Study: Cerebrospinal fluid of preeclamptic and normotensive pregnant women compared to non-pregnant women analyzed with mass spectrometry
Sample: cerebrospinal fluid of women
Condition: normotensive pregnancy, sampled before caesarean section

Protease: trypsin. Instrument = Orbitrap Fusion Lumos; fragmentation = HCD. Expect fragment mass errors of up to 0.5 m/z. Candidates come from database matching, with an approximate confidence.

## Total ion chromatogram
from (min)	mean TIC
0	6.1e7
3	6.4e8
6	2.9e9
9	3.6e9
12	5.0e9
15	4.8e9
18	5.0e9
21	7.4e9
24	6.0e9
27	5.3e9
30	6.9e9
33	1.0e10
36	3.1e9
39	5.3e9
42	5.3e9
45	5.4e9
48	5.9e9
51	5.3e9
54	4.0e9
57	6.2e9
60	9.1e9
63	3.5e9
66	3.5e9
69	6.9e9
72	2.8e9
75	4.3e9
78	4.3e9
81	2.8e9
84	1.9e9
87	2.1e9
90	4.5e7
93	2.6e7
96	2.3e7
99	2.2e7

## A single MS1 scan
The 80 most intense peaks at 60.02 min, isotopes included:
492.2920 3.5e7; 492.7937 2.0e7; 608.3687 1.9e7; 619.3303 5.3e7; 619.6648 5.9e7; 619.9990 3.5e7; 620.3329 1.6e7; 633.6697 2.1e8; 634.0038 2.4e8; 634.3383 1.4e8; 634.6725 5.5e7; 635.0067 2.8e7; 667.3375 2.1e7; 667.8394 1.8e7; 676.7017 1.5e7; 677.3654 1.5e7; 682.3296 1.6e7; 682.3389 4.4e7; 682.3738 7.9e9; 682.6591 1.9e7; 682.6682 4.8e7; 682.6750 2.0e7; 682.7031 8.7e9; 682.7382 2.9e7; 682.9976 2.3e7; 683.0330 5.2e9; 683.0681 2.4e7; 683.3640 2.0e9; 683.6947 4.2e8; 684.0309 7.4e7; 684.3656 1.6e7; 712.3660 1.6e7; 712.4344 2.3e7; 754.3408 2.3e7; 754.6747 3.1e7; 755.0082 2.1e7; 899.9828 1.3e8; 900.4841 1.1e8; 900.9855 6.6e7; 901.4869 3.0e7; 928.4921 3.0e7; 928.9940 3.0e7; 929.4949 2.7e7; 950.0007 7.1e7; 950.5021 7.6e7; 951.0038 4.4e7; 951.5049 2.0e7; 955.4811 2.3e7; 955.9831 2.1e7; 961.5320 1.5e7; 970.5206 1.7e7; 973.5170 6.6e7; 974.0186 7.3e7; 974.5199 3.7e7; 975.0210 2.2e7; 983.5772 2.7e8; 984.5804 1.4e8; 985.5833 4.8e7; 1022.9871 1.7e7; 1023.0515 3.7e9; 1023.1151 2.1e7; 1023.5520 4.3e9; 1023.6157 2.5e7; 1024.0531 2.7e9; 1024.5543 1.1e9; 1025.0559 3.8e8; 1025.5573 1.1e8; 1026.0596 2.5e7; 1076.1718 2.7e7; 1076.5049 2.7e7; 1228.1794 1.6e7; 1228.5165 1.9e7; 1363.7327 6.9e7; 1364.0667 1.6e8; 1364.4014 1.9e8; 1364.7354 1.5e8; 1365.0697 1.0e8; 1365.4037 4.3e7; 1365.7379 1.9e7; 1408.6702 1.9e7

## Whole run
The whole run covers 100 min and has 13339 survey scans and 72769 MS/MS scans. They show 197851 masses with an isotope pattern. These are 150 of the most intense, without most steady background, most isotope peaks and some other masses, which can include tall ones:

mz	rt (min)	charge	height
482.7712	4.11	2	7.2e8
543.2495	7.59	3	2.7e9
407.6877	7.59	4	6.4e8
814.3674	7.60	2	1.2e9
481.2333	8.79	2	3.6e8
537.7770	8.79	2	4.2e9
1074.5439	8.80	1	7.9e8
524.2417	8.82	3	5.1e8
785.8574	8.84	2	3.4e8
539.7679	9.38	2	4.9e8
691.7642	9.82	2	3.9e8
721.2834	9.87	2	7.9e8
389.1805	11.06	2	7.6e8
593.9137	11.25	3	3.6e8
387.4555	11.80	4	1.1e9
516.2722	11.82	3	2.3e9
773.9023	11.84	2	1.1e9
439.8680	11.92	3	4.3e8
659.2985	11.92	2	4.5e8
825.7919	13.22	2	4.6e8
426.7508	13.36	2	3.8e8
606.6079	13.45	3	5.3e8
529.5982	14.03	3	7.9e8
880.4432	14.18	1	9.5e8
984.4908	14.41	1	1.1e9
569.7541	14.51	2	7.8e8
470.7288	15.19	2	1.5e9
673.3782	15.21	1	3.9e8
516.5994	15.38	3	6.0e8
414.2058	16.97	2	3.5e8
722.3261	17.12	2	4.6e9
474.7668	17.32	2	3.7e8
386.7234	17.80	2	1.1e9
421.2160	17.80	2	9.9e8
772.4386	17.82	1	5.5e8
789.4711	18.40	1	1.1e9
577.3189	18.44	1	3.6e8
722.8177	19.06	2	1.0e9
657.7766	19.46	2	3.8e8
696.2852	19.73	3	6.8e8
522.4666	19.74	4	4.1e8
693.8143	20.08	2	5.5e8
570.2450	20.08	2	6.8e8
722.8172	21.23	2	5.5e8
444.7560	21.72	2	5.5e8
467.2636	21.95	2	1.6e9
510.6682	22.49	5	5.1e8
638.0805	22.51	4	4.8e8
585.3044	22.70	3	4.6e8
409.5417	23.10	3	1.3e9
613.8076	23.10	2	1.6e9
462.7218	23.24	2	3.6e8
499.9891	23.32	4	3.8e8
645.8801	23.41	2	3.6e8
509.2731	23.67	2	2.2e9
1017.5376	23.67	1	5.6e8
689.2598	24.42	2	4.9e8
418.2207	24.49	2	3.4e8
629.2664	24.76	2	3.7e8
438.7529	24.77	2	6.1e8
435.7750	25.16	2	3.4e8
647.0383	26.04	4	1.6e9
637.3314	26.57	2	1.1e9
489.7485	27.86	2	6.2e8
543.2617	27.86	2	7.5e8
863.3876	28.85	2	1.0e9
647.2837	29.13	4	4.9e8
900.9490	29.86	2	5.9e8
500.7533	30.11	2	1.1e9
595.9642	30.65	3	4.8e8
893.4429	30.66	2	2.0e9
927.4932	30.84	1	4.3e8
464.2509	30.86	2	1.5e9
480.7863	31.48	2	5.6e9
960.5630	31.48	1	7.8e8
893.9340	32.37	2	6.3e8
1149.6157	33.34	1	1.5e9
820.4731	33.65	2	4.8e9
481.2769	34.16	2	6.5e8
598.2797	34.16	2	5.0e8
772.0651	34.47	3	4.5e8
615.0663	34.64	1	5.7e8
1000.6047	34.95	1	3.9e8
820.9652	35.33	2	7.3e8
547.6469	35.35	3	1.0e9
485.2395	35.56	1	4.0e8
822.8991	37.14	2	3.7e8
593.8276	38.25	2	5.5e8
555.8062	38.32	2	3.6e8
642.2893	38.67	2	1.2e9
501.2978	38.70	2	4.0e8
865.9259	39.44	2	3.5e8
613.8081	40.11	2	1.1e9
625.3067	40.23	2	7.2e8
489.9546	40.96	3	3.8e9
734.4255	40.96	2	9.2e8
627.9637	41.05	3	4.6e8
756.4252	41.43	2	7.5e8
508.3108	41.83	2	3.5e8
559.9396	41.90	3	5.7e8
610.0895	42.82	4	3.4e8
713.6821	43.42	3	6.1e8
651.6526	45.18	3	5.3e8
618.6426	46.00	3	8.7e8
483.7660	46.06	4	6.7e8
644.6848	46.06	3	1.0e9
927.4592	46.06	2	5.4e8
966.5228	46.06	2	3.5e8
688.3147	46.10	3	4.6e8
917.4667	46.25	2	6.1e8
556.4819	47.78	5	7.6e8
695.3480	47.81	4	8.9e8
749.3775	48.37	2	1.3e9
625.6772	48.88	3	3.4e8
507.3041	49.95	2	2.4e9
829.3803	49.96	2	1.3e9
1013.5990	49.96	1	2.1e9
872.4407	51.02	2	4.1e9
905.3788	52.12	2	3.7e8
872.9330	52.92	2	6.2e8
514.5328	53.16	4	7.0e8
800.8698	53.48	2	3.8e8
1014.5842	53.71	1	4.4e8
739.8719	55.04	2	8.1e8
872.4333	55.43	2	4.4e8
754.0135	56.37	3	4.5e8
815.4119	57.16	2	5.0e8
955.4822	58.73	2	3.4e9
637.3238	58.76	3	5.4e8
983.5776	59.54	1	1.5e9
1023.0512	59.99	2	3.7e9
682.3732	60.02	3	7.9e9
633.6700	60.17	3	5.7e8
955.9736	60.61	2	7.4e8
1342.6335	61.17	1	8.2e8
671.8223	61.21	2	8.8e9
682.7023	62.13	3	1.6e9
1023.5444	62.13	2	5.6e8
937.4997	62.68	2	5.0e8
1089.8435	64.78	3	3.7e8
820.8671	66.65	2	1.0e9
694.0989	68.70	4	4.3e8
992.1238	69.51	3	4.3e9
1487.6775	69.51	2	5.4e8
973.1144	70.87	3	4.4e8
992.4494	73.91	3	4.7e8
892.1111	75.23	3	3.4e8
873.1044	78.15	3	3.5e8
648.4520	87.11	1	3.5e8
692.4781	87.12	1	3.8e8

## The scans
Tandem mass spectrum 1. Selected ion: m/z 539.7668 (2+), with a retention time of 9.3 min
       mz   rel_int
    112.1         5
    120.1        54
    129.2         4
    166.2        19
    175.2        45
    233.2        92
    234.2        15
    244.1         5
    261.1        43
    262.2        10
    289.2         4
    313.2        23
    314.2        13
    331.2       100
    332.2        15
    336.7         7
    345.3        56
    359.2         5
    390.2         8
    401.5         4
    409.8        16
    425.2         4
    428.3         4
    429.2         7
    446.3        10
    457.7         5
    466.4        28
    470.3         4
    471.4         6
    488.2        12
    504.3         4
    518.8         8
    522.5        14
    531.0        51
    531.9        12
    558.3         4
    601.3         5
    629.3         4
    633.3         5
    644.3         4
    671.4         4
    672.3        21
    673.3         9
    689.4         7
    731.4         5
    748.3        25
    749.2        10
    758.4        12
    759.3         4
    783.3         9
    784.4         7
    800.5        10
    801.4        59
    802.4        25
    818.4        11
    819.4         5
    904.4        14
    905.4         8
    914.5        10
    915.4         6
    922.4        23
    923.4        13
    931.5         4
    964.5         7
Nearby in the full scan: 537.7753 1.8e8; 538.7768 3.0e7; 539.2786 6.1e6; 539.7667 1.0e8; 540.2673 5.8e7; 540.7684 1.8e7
Identified fragments: 175.2: y1; 331.2: y2; 446.3: y3; 689.4: y5; 345.3: y5++; 818.4: y6; 409.8: y6++; 931.5: y7; 466.4: y7++; 261.1: b2; 390.2: b3; 504.3: b4; 633.3: b5; 748.3: b6; 904.4: b7; 313.2: y2-H2O; 428.3: y3-H2O; 429.2: y3-NH3; 558.3: y4-NH3; 671.4: y5-H2O; 672.3: y5-NH3; 801.4: y6-NH3; 914.5: y7-NH3; 731.4: b6-NH3; 233.2: a2; 531.0: precursor-H2O++; 673.3: y5-NH3 13C; 749.2: b6 13C; 802.4: y6-NH3 13C; 819.4: y6 13C; 905.4: b7 13C; 915.4: y7-NH3 13C
Ranked matches:
#1 FLENEDRR (99%)
From: Alpha-1-antitrypsin (SERPINA1, P01009)

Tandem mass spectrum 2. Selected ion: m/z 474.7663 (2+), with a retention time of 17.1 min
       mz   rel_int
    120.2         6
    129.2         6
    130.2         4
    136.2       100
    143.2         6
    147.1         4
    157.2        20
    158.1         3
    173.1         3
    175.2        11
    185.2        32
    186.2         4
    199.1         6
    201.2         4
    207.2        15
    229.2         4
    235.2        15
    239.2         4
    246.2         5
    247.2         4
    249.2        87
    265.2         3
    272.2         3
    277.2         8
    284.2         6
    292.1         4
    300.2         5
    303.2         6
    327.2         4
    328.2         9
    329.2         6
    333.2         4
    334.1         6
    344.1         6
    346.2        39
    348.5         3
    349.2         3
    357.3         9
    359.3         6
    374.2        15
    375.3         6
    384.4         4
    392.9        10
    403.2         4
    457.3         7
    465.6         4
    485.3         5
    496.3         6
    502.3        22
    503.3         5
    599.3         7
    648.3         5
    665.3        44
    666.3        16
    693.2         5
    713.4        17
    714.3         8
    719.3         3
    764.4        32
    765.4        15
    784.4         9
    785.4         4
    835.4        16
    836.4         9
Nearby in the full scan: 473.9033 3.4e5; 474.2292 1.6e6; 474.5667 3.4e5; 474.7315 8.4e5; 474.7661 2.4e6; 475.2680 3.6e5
Identified fragments: 175.2: y1; 246.2: y2; 303.2: y3; 374.2: y4; 502.3: y5; 665.3: y6; 333.2: y6++; 764.4: y7; 835.4: y8; 185.2: b2; 284.2: b3; 229.2: y2-NH3; 357.3: y4-NH3; 485.3: y5-NH3; 648.3: y6-NH3; 157.2: a2; 136.2: Y immonium; 503.3: y5 13C; 666.3: y6 13C; 765.4: y7 13C; 836.4: y8 13C
Ranked matches:
#1 LAVYQAGAR (99%)
From: Apolipoprotein E (APOE, P02649)

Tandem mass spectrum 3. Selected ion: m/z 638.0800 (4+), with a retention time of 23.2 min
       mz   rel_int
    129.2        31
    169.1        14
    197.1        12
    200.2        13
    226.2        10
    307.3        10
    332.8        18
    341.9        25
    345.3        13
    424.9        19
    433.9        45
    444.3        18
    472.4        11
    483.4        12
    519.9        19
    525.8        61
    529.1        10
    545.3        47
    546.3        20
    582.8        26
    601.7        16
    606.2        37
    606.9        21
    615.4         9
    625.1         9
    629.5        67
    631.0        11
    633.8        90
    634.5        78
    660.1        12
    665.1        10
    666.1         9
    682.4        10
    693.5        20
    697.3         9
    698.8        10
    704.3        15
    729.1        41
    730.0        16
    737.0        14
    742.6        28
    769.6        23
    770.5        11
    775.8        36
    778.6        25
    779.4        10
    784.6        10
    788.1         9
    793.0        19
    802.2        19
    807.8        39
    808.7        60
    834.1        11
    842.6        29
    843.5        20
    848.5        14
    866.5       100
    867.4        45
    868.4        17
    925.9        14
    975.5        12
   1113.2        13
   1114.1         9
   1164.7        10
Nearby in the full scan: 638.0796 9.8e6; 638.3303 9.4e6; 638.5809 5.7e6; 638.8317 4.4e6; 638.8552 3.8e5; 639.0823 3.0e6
Identified fragments: 345.3: y3; 444.3: y4; 545.3: y5; 682.4: y6; 341.9: y6++; 866.5: y8; 433.9: y8++; 483.4: y9++; 1164.7: y11; 582.8: y11++; 472.4: y13+++; 788.1: y14++; 525.8: y14+++; 606.9: y16+++; 1113.2: y19++; 742.6: y19+++; 775.8: y20+++; 807.8: y21+++; 226.2: b2; 975.5: b8; 693.5: b11++; 729.1: b12++; 793.0: b13++; 842.6: b14++; 848.5: y8-H2O; 307.3: b3-H2O; 704.3: y18+++ or a6; 769.6: y7 or y20-H2O+++; 633.8: precursor-H2O++++; 546.3: y5 13C; 867.4: y8 13C
Ranked matches:
#1 KPVDEYKDC[+57.0215]HLAQVPSHTVVAR (99%)
From: Serotransferrin (TF, P02787)

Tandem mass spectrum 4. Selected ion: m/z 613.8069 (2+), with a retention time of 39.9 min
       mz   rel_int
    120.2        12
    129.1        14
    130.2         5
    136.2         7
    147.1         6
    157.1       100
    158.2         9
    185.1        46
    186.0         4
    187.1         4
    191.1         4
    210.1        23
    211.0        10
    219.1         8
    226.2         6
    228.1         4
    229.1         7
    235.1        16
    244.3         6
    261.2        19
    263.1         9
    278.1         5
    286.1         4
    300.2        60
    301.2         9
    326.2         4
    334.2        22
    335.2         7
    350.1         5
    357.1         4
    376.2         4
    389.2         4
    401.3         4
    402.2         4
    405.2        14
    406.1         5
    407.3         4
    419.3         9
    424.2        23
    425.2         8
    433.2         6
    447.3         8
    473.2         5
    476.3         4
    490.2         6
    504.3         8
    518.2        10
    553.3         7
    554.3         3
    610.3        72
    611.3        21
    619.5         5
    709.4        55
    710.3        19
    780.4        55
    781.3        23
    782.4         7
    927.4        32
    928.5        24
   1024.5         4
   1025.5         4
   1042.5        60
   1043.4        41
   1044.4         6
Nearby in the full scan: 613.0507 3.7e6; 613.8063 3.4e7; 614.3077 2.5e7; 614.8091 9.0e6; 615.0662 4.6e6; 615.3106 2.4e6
Identified fragments: 147.1: y1; 261.2: y2; 424.2: y3; 553.3: y4; 610.3: y5; 709.4: y6; 780.4: y7; 927.4: y8; 1042.5: y9; 185.1: b2; 300.2: b3; 447.3: b4; 518.2: b5; 129.1: y1-H2O; 1024.5: y9-H2O; 157.1: a2; 419.3: a4; 120.2: F immonium; 136.2: Y immonium; 425.2: y3 13C; 554.3: y4 13C; 611.3: y5 13C; 710.3: y6 13C; 781.3: y7 13C; 928.5: y8 13C; 1043.4: y9 13C
Ranked matches:
#1 ALDFAVGEYNK (99%)
From: Cystatin-C (CST3, P01034)

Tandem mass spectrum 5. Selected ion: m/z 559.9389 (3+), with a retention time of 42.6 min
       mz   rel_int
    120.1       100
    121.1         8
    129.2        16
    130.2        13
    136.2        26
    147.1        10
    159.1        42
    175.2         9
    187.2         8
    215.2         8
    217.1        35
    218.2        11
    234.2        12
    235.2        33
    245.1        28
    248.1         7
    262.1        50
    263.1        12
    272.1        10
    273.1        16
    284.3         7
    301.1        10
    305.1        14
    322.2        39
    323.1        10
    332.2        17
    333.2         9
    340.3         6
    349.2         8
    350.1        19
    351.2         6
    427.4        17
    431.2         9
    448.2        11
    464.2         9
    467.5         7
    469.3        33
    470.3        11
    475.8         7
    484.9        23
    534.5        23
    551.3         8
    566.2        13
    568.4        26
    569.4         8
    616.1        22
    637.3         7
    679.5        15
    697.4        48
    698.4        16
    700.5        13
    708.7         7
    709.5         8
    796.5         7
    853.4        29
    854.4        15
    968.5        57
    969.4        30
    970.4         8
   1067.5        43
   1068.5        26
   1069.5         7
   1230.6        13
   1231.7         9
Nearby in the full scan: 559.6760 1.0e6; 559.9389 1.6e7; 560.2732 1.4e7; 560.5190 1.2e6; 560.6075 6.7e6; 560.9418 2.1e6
Identified fragments: 147.1: y1; 218.2: y2; 332.2: y3; 469.3: y4; 235.2: y4++; 568.4: y5; 697.4: y6; 349.2: y6++; 796.5: y7; 853.4: y8; 427.4: y8++; 968.5: y9; 484.9: y9++; 1067.5: y10; 534.5: y10++; 1230.6: y11; 616.1: y11++; 708.7: y12++; 262.1: b2; 448.2: b3; 129.2: y1-H2O; 551.3: y5-NH3; 475.8: y9-H2O++; 245.1: b2-NH3; 431.2: b3-NH3; 234.2: a2; 120.1: F immonium; 136.2: Y immonium; 159.1: W immonium; 470.3: y4 13C; 569.4: y5 13C; 698.4: y6 13C; 854.4: y8 13C; 969.4: y9 13C; 1068.5: y10 13C; 1231.7: y11 13C
Ranked matches:
#1 FNWYVDGVEVHNAK (99%)
From: Immunoglobulin gamma-1 heavy chain (P0DOX5) (or a close relative)

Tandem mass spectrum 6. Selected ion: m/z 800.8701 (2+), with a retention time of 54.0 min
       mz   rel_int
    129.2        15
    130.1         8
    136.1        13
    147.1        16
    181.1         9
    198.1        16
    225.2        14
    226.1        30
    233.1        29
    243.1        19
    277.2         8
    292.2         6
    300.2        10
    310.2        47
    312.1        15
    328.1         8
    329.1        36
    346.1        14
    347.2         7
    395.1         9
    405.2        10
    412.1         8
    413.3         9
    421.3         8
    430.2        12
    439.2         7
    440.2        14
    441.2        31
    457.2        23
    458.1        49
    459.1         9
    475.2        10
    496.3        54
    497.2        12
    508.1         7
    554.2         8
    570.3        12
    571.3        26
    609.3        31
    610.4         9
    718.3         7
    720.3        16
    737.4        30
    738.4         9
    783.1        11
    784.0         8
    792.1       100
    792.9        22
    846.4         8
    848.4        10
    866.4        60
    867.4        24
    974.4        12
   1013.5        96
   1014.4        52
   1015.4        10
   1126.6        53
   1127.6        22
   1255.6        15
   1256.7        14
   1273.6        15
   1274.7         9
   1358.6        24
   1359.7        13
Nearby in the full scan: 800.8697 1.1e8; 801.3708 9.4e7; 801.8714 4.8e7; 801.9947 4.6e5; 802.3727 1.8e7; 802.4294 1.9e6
Identified fragments: 147.1: y1; 310.2: y2; 439.2: y3; 496.3: y4; 609.3: y5; 737.4: y6; 866.4: y7; 1013.5: y8; 1126.6: y9; 1255.6: y10; 1358.6: y11; 243.1: b2; 346.1: b3; 475.2: b4; 129.2: y1-H2O; 292.2: y2-H2O; 421.3: y3-H2O; 848.4: y7-H2O; 225.2: b2-H2O; 226.1: b2-NH3; 328.1: b3-H2O; 329.1: b3-NH3; 457.2: b4-H2O; 458.1: b4-NH3; 570.3: b5-H2O; 571.3: b5-NH3; 718.3: b6-NH3; 846.4: b7-H2O; 974.4: b8-H2O; 1273.6: b11-H2O; 792.1: precursor-H2O++; 136.1: Y immonium; 459.1: b4-NH3 13C; 497.2: y4 13C; 610.4: y5 13C; 738.4: y6 13C; 867.4: y7 13C; 1014.4: y8 13C; 1127.6: y9 13C; 1256.7: y10 13C; 1274.7: b11-H2O 13C; 1359.7: y11 13C
Ranked matches:
#1 QNCELFEQLGEYK (99%)
From: Albumin (ALB, P02768)

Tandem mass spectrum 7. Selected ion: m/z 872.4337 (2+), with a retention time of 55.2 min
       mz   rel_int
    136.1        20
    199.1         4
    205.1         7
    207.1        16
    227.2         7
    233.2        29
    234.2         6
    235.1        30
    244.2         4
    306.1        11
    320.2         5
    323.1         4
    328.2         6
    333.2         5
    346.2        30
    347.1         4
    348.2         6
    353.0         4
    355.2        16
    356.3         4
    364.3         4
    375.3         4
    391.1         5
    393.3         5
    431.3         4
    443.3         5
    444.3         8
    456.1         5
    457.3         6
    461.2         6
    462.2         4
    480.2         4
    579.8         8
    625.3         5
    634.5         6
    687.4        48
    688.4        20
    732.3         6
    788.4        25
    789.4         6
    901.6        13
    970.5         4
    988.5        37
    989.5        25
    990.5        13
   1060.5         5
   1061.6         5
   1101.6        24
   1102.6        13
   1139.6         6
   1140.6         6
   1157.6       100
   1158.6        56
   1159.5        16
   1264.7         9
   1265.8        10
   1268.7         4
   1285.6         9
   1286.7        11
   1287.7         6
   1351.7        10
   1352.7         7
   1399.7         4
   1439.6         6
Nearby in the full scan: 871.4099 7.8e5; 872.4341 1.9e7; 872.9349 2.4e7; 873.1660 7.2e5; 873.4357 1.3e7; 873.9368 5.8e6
Identified fragments: 333.2: y2; 461.2: y3; 687.4: y5; 788.4: y6; 901.6: y7; 988.5: y8; 1101.6: y9; 1264.7: y10; 1351.7: y11; 235.1: b2; 306.1: b3; 393.3: b4; 480.2: b5; 443.3: y3-H2O; 444.3: y3-NH3; 970.5: y8-H2O; 375.3: b4-H2O; 625.3: b6-H2O; 1265.8: b12-H2O; 207.1: a2; 688.4: y5 13C; 789.4: y6 13C; 989.5: y8 13C; 1102.6: y9 13C; 1352.7: y11 13C
Ranked matches:
#1 YAASSYLSLTPEQWK (99%)
From: Immunoglobulin lambda-1 light chain (P0DOX8) (or a close relative)

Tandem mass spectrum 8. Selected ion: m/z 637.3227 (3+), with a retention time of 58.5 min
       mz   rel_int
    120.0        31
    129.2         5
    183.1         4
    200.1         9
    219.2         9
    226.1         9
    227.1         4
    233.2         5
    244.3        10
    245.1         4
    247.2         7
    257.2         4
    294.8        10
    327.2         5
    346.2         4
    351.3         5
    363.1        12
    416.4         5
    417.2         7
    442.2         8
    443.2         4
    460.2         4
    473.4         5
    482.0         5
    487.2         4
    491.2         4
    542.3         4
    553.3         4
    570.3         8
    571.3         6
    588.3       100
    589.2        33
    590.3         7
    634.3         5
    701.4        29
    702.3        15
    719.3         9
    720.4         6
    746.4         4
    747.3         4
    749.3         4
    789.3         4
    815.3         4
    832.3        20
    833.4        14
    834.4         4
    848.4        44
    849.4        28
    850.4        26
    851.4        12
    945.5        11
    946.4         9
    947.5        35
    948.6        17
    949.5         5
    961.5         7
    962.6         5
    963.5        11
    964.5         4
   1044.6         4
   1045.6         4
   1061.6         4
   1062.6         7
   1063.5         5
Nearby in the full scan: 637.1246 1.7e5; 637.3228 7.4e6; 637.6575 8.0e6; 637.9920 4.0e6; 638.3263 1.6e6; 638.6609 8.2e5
Identified fragments: 363.1: y3; 491.2: y4; 588.3: y5; 294.8: y5++; 701.4: y6; 351.3: y6++; 848.4: y7; 947.5: y8; 200.1: b2; 257.2: b3; 634.3: b6; 749.3: b7; 963.5: b9; 1062.6: b10; 346.2: y3-NH3; 570.3: y5-H2O; 183.1: b2-NH3; 487.2: b5-H2O; 832.3: b8-H2O; 945.5: b9-H2O; 1044.6: b10-H2O; 120.0: F immonium; 589.2: y5 13C; 702.3: y6 13C; 833.4: b8-H2O 13C; 849.4: y7 13C; 948.6: y8 13C; 964.5: b9 13C; 1063.5: b10 13C
Ranked matches:
#1 AQGFTEDTIVFLPQTDK (99%)
From: Prostaglandin-H2 D-isomerase (PTGDS, P41222)

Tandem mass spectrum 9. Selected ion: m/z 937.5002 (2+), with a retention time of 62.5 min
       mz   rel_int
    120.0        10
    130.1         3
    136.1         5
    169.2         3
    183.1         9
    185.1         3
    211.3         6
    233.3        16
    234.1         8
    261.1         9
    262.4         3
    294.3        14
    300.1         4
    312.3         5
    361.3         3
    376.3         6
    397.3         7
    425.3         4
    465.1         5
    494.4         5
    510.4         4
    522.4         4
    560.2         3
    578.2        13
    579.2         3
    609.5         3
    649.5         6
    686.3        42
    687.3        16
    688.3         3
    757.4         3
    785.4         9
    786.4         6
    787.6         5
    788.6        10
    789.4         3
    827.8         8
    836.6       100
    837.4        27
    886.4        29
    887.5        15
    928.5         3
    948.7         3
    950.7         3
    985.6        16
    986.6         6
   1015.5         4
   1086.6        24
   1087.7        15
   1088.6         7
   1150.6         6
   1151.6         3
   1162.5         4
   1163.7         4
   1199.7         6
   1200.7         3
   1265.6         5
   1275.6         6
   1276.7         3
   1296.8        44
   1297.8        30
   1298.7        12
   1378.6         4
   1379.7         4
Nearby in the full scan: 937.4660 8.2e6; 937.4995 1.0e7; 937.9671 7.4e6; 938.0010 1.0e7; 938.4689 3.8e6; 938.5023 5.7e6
Identified fragments: 361.3: y3; 686.3: y6; 785.4: y7; 886.4: y8; 985.6: y9; 1086.6: y10; 1199.7: y11; 1296.8: y12; 261.1: b2; 376.3: b3; 578.2: b5; 788.6: b7; 560.2: b5-H2O; 233.3: a2; 928.5: precursor-H2O++; 120.0: F immonium; 579.2: b5 13C; 687.3: y6 13C; 789.4: b7 13C; 887.5: y8 13C; 986.6: y9 13C; 1087.7: y10 13C; 1200.7: y11 13C; 1297.8: y12 13C
Ranked matches:
#1 LFDSDPITVTVPVEVSR (99%)
From: Clusterin (CLU, P10909)

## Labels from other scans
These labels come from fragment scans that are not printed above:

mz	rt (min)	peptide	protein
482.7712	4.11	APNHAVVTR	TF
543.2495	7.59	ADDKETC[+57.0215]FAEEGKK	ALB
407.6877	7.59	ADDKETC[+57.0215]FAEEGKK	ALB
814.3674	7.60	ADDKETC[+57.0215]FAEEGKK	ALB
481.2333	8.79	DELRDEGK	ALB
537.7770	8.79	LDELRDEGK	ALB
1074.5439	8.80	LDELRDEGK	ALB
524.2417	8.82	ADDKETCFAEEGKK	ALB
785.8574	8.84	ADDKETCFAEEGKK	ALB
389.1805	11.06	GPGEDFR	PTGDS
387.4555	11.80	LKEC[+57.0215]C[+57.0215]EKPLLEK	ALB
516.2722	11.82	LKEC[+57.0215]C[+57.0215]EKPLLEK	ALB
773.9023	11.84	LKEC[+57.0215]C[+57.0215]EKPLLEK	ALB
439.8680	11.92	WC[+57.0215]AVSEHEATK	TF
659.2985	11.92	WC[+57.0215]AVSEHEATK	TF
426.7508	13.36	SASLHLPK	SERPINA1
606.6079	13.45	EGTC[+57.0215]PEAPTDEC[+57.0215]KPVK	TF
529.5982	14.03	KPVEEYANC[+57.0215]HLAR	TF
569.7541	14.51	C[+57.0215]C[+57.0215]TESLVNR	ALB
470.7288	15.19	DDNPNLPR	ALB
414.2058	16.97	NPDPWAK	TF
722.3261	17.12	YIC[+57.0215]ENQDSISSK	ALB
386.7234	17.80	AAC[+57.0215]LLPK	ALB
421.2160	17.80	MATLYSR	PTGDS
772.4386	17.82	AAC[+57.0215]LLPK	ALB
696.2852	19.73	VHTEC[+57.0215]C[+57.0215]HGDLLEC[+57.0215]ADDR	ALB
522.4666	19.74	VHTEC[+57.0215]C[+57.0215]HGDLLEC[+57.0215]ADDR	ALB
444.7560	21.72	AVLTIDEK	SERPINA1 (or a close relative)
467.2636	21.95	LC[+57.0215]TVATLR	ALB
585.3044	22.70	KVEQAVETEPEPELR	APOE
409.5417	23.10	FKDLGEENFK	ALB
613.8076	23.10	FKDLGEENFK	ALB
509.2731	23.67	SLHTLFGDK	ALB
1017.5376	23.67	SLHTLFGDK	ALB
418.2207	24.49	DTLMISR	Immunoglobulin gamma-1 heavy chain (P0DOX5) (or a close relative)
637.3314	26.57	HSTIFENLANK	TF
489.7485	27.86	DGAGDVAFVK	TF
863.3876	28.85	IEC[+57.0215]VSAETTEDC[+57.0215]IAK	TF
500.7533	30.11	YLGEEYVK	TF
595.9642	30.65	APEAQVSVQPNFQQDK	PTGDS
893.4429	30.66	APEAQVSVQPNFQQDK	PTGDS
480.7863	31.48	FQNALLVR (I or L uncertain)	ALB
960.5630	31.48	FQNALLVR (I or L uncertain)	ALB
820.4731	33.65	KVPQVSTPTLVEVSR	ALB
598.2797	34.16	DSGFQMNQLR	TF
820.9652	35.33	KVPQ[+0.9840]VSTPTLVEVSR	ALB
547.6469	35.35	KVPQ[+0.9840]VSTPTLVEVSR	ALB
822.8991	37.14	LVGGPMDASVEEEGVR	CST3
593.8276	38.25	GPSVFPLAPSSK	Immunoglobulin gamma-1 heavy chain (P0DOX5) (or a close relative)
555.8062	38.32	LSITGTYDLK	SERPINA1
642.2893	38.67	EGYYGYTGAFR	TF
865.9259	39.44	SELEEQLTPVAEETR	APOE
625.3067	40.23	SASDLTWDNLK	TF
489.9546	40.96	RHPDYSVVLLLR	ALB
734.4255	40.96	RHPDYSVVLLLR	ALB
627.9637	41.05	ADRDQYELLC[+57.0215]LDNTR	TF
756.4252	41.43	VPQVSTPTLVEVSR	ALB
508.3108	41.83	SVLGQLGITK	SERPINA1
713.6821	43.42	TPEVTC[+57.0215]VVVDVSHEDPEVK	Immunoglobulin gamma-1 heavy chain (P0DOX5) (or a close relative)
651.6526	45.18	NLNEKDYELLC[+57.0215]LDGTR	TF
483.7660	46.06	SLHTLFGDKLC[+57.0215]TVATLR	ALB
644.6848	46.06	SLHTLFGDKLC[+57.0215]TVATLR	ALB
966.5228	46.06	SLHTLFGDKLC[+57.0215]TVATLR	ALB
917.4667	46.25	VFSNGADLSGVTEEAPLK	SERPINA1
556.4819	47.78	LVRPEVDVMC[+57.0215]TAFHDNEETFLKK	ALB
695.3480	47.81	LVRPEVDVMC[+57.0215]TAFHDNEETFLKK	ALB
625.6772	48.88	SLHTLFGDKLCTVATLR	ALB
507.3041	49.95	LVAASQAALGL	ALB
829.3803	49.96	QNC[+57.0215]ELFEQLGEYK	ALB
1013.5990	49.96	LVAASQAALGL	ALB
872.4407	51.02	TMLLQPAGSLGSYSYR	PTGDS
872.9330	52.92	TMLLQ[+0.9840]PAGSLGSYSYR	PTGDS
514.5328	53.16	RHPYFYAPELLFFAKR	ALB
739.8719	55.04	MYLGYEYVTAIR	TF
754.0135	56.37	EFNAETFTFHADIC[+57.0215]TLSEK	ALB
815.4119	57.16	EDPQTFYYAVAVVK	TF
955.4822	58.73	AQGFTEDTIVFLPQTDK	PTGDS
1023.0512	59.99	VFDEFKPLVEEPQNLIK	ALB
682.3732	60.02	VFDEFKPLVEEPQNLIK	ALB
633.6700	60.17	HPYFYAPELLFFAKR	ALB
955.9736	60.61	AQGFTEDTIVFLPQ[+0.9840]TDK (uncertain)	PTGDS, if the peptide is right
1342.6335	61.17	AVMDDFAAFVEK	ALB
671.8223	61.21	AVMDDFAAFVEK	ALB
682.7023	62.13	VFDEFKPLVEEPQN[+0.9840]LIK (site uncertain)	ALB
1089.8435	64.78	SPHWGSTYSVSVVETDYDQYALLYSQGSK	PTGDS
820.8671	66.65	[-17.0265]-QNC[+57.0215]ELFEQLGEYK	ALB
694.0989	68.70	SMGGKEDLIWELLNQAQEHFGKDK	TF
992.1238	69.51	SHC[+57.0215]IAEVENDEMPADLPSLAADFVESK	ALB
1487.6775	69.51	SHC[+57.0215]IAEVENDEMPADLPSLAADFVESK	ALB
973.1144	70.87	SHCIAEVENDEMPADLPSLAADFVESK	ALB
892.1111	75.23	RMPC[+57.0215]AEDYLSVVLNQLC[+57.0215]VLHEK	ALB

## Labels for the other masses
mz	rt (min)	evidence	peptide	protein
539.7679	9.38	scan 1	FLENEDRR	SERPINA1
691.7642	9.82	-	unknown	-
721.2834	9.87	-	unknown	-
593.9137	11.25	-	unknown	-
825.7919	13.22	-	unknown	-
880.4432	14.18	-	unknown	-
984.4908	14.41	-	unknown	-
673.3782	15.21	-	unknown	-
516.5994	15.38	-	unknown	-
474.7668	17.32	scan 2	LAVYQAGAR	APOE
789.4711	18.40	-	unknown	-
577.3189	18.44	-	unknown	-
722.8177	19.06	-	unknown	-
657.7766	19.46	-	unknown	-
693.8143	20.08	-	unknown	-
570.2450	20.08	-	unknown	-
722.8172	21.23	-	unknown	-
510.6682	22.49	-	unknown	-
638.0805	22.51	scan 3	KPVDEYKDC[+57.0215]HLAQVPSHTVVAR	TF
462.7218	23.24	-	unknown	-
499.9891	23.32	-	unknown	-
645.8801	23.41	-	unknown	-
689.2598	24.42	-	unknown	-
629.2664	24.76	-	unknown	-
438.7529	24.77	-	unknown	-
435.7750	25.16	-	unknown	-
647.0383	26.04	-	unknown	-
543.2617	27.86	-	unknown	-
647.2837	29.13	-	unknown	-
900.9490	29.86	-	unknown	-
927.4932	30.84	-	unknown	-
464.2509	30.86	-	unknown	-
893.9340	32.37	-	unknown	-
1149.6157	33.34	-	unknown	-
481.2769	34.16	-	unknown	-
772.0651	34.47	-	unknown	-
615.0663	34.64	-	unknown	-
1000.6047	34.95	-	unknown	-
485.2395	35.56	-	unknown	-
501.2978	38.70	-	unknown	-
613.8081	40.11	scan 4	ALDFAVGEYNK	CST3
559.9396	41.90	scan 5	FNWYVDGVEVHNAK	Immunoglobulin gamma-1 heavy chain (P0DOX5) (or a close relative)
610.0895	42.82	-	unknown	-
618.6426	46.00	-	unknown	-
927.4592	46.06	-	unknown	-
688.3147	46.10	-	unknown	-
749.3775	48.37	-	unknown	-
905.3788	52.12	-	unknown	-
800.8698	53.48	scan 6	QNCELFEQLGEYK	ALB
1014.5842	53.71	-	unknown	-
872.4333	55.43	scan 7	YAASSYLSLTPEQWK	Immunoglobulin lambda-1 light chain (P0DOX8) (or a close relative)
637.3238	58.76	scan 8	AQGFTEDTIVFLPQTDK	PTGDS
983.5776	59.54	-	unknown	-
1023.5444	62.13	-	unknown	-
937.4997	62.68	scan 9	LFDSDPITVTVPVEVSR	CLU
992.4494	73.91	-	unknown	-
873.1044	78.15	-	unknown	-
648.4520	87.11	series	likely a PEG-type polymer or detergent, in a series 44.026 Da apart in neutral mass	-
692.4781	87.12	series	likely a PEG-type polymer or detergent, in a series 44.026 Da apart in neutral mass	-

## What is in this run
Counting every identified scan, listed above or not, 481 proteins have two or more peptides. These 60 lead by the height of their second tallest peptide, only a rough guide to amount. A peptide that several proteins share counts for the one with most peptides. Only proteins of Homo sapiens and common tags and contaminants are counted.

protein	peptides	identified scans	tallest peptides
Albumin (ALB, P02768)	259	1782	9.8e9 8.8e9 7.9e9
Prostaglandin-H2 D-isomerase (PTGDS, P41222)	36	214	4.1e9 3.4e9 2.0e9
Serotransferrin (TF, P02787)	159	587	1.4e9 1.2e9 1.1e9
Cystatin-C (CST3, P01034)	39	207	2.3e9 1.1e9 3.7e8
Immunoglobulin gamma-1 heavy chain (P0DOX5)	44	158	6.1e8 5.7e8 5.5e8
Alpha-1-antitrypsin (SERPINA1, P01009)	53	179	6.1e8 5.5e8 4.9e8
Apolipoprotein E (APOE, P02649)	38	104	6.4e8 4.6e8 3.7e8
Trypsin (P00761, Sus scrofa), a common contaminant	19	51	1.8e9 3.4e8 2.2e8
Clusterin (CLU, P10909)	42	106	5.0e8 2.8e8 1.7e8
Apolipoprotein D (APOD, P05090)	12	39	2.6e8 2.4e8 9.0e7
Hemopexin (HPX, P02790)	37	93	2.9e8 2.2e8 2.1e8
Immunoglobulin lambda-1 light chain (P0DOX8) (or a close relative)	14	28	4.4e8 2.2e8 4.6e7
Immunoglobulin kappa light chain (P0DOX7) (or a close relative)	24	88	3.9e8 2.1e8 1.4e8
Immunoglobulin heavy constant gamma 3 (IGHG3, P01860)	12	39	2.1e8 2.0e8 3.7e7
Beta-2-microglobulin (B2M, P61769)	9	24	2.2e8 1.9e8 1.6e8
Vitamin D-binding protein (GC, P02774)	45	115	2.1e8 1.4e8 1.1e8
Angiotensinogen (AGT, P01019)	30	83	1.4e8 1.3e8 1.1e8
Apolipoprotein A-I (APOA1, P02647)	32	53	2.1e8 1.3e8 1.3e8
Alpha-2-HS-glycoprotein (AHSG, P02765)	18	74	1.5e8 1.2e8 1.1e8
Dickkopf-related protein 3 (DKK3, Q9UBP4)	22	61	2.0e8 1.2e8 1.1e8
Complement C3 (C3, P01024)	123	308	1.2e8 1.1e8 1.0e8
Alpha-1-antichymotrypsin (SERPINA3, P01011)	21	36	1.3e8 1.1e8 8.3e7
Immunoglobulin heavy constant alpha 1 (IGHA1, P01876)	17	52	1.0e8 1.0e8 5.4e7
Secretogranin-1 (CHGB, P05060)	69	144	1.4e8 9.4e7 8.5e7
Gelsolin (GSN, P06396)	58	128	1.3e8 9.4e7 8.1e7
Chromogranin-A (CHGA, P10645)	34	73	9.2e7 8.0e7 5.5e7
Osteopontin (SPP1, P10451)	25	66	2.1e8 7.8e7 5.1e7
Pigment epithelium-derived factor (SERPINF1, P36955)	25	43	9.7e7 7.5e7 6.8e7
Alpha-1-acid glycoprotein 1 (ORM1, P02763)	16	33	1.4e8 7.5e7 4.8e7
Alpha-2-macroglobulin (A2M, P01023)	80	177	8.9e7 7.0e7 5.8e7
Vitronectin (VTN, P04004)	13	30	7.4e7 7.0e7 4.3e7
Neurosecretory protein VGF (VGF, O15240)	39	65	9.6e7 6.3e7 2.7e7
Kallikrein-6 (KLK6, Q92876)	14	35	8.0e7 6.0e7 2.7e7
Immunoglobulin heavy constant gamma 2 (IGHG2, P01859)	8	24	3.1e8 5.8e7 2.0e7
Kininogen-1 (KNG1, P01042)	27	48	7.7e7 5.7e7 4.2e7
Alpha-1B-glycoprotein (A1BG, P04217)	19	40	5.6e7 5.5e7 5.1e7
Amyloid beta precursor like protein 1 (APLP1, P51693)	28	60	7.7e7 5.4e7 4.1e7
Transthyretin (TTR, P02766)	14	31	6.5e7 5.1e7 4.5e7
Complement C4-B (C4B, P0C0L5)	81	148	6.0e7 5.0e7 5.0e7
Ceruloplasmin (CP, P00450)	56	116	8.1e7 4.7e7 4.6e7
Immunoglobulin kappa variable 3-20 (IGKV3-20, P01619)	5	8	5.3e7 4.6e7 1.3e6
Neuronal cell adhesion molecule (NRCAM, Q92823)	37	74	5.1e7 4.5e7 3.3e7
Protein FAM3C (FAM3C, Q92520)	15	24	4.8e7 4.4e7 2.8e7
Beta-1,4-glucuronyltransferase 1 (B4GAT1, O43505)	22	35	7.5e7 4.2e7 3.8e7
Amyloid-beta precursor protein (APP, P05067)	26	47	5.2e7 4.1e7 2.7e7
Neuroendocrine protein 7B2 (SCG5, P05408)	13	23	5.4e7 4.1e7 1.6e7
ProSAAS (PCSK1N, Q9UHG2)	9	22	4.4e7 4.1e7 3.6e7
Contactin-1 (CNTN1, Q12860)	52	76	4.8e7 3.7e7 1.9e7
Haptoglobin (HP, P00738)	26	44	4.9e7 3.7e7 3.6e7
Neural cell adhesion molecule L1-like protein (CHL1, O00533)	43	85	3.7e7 3.3e7 3.0e7
Fibulin-1 (FBLN1, P23142)	26	49	4.1e7 3.3e7 2.8e7
Superoxide dismutase [Cu-Zn] (SOD1, P00441)	10	25	4.5e7 3.3e7 2.4e7
Plasma protease C1 inhibitor (SERPING1, P05155)	13	21	3.7e7 3.2e7 2.5e7
Antithrombin-III (SERPINC1, P01008)	26	47	4.1e7 3.0e7 2.6e7
Calsyntenin-1 (CLSTN1, O94985)	40	57	3.0e7 2.9e7 2.1e7
Complement factor B (CFB, P00751)	26	45	2.8e7 2.8e7 1.8e7
Secretogranin-3 (SCG3, Q8WXD2)	27	39	4.4e7 2.8e7 2.3e7
Alpha-1-acid glycoprotein 2 (ORM2, P19652)	7	14	1.5e8 2.8e7 9.2e6
Limbic system-associated membrane protein (LSAMP, Q13449)	14	21	2.9e7 2.7e7 2.4e7
Major prion protein (PRNP, P04156)	6	16	6.4e7 2.7e7 1.4e7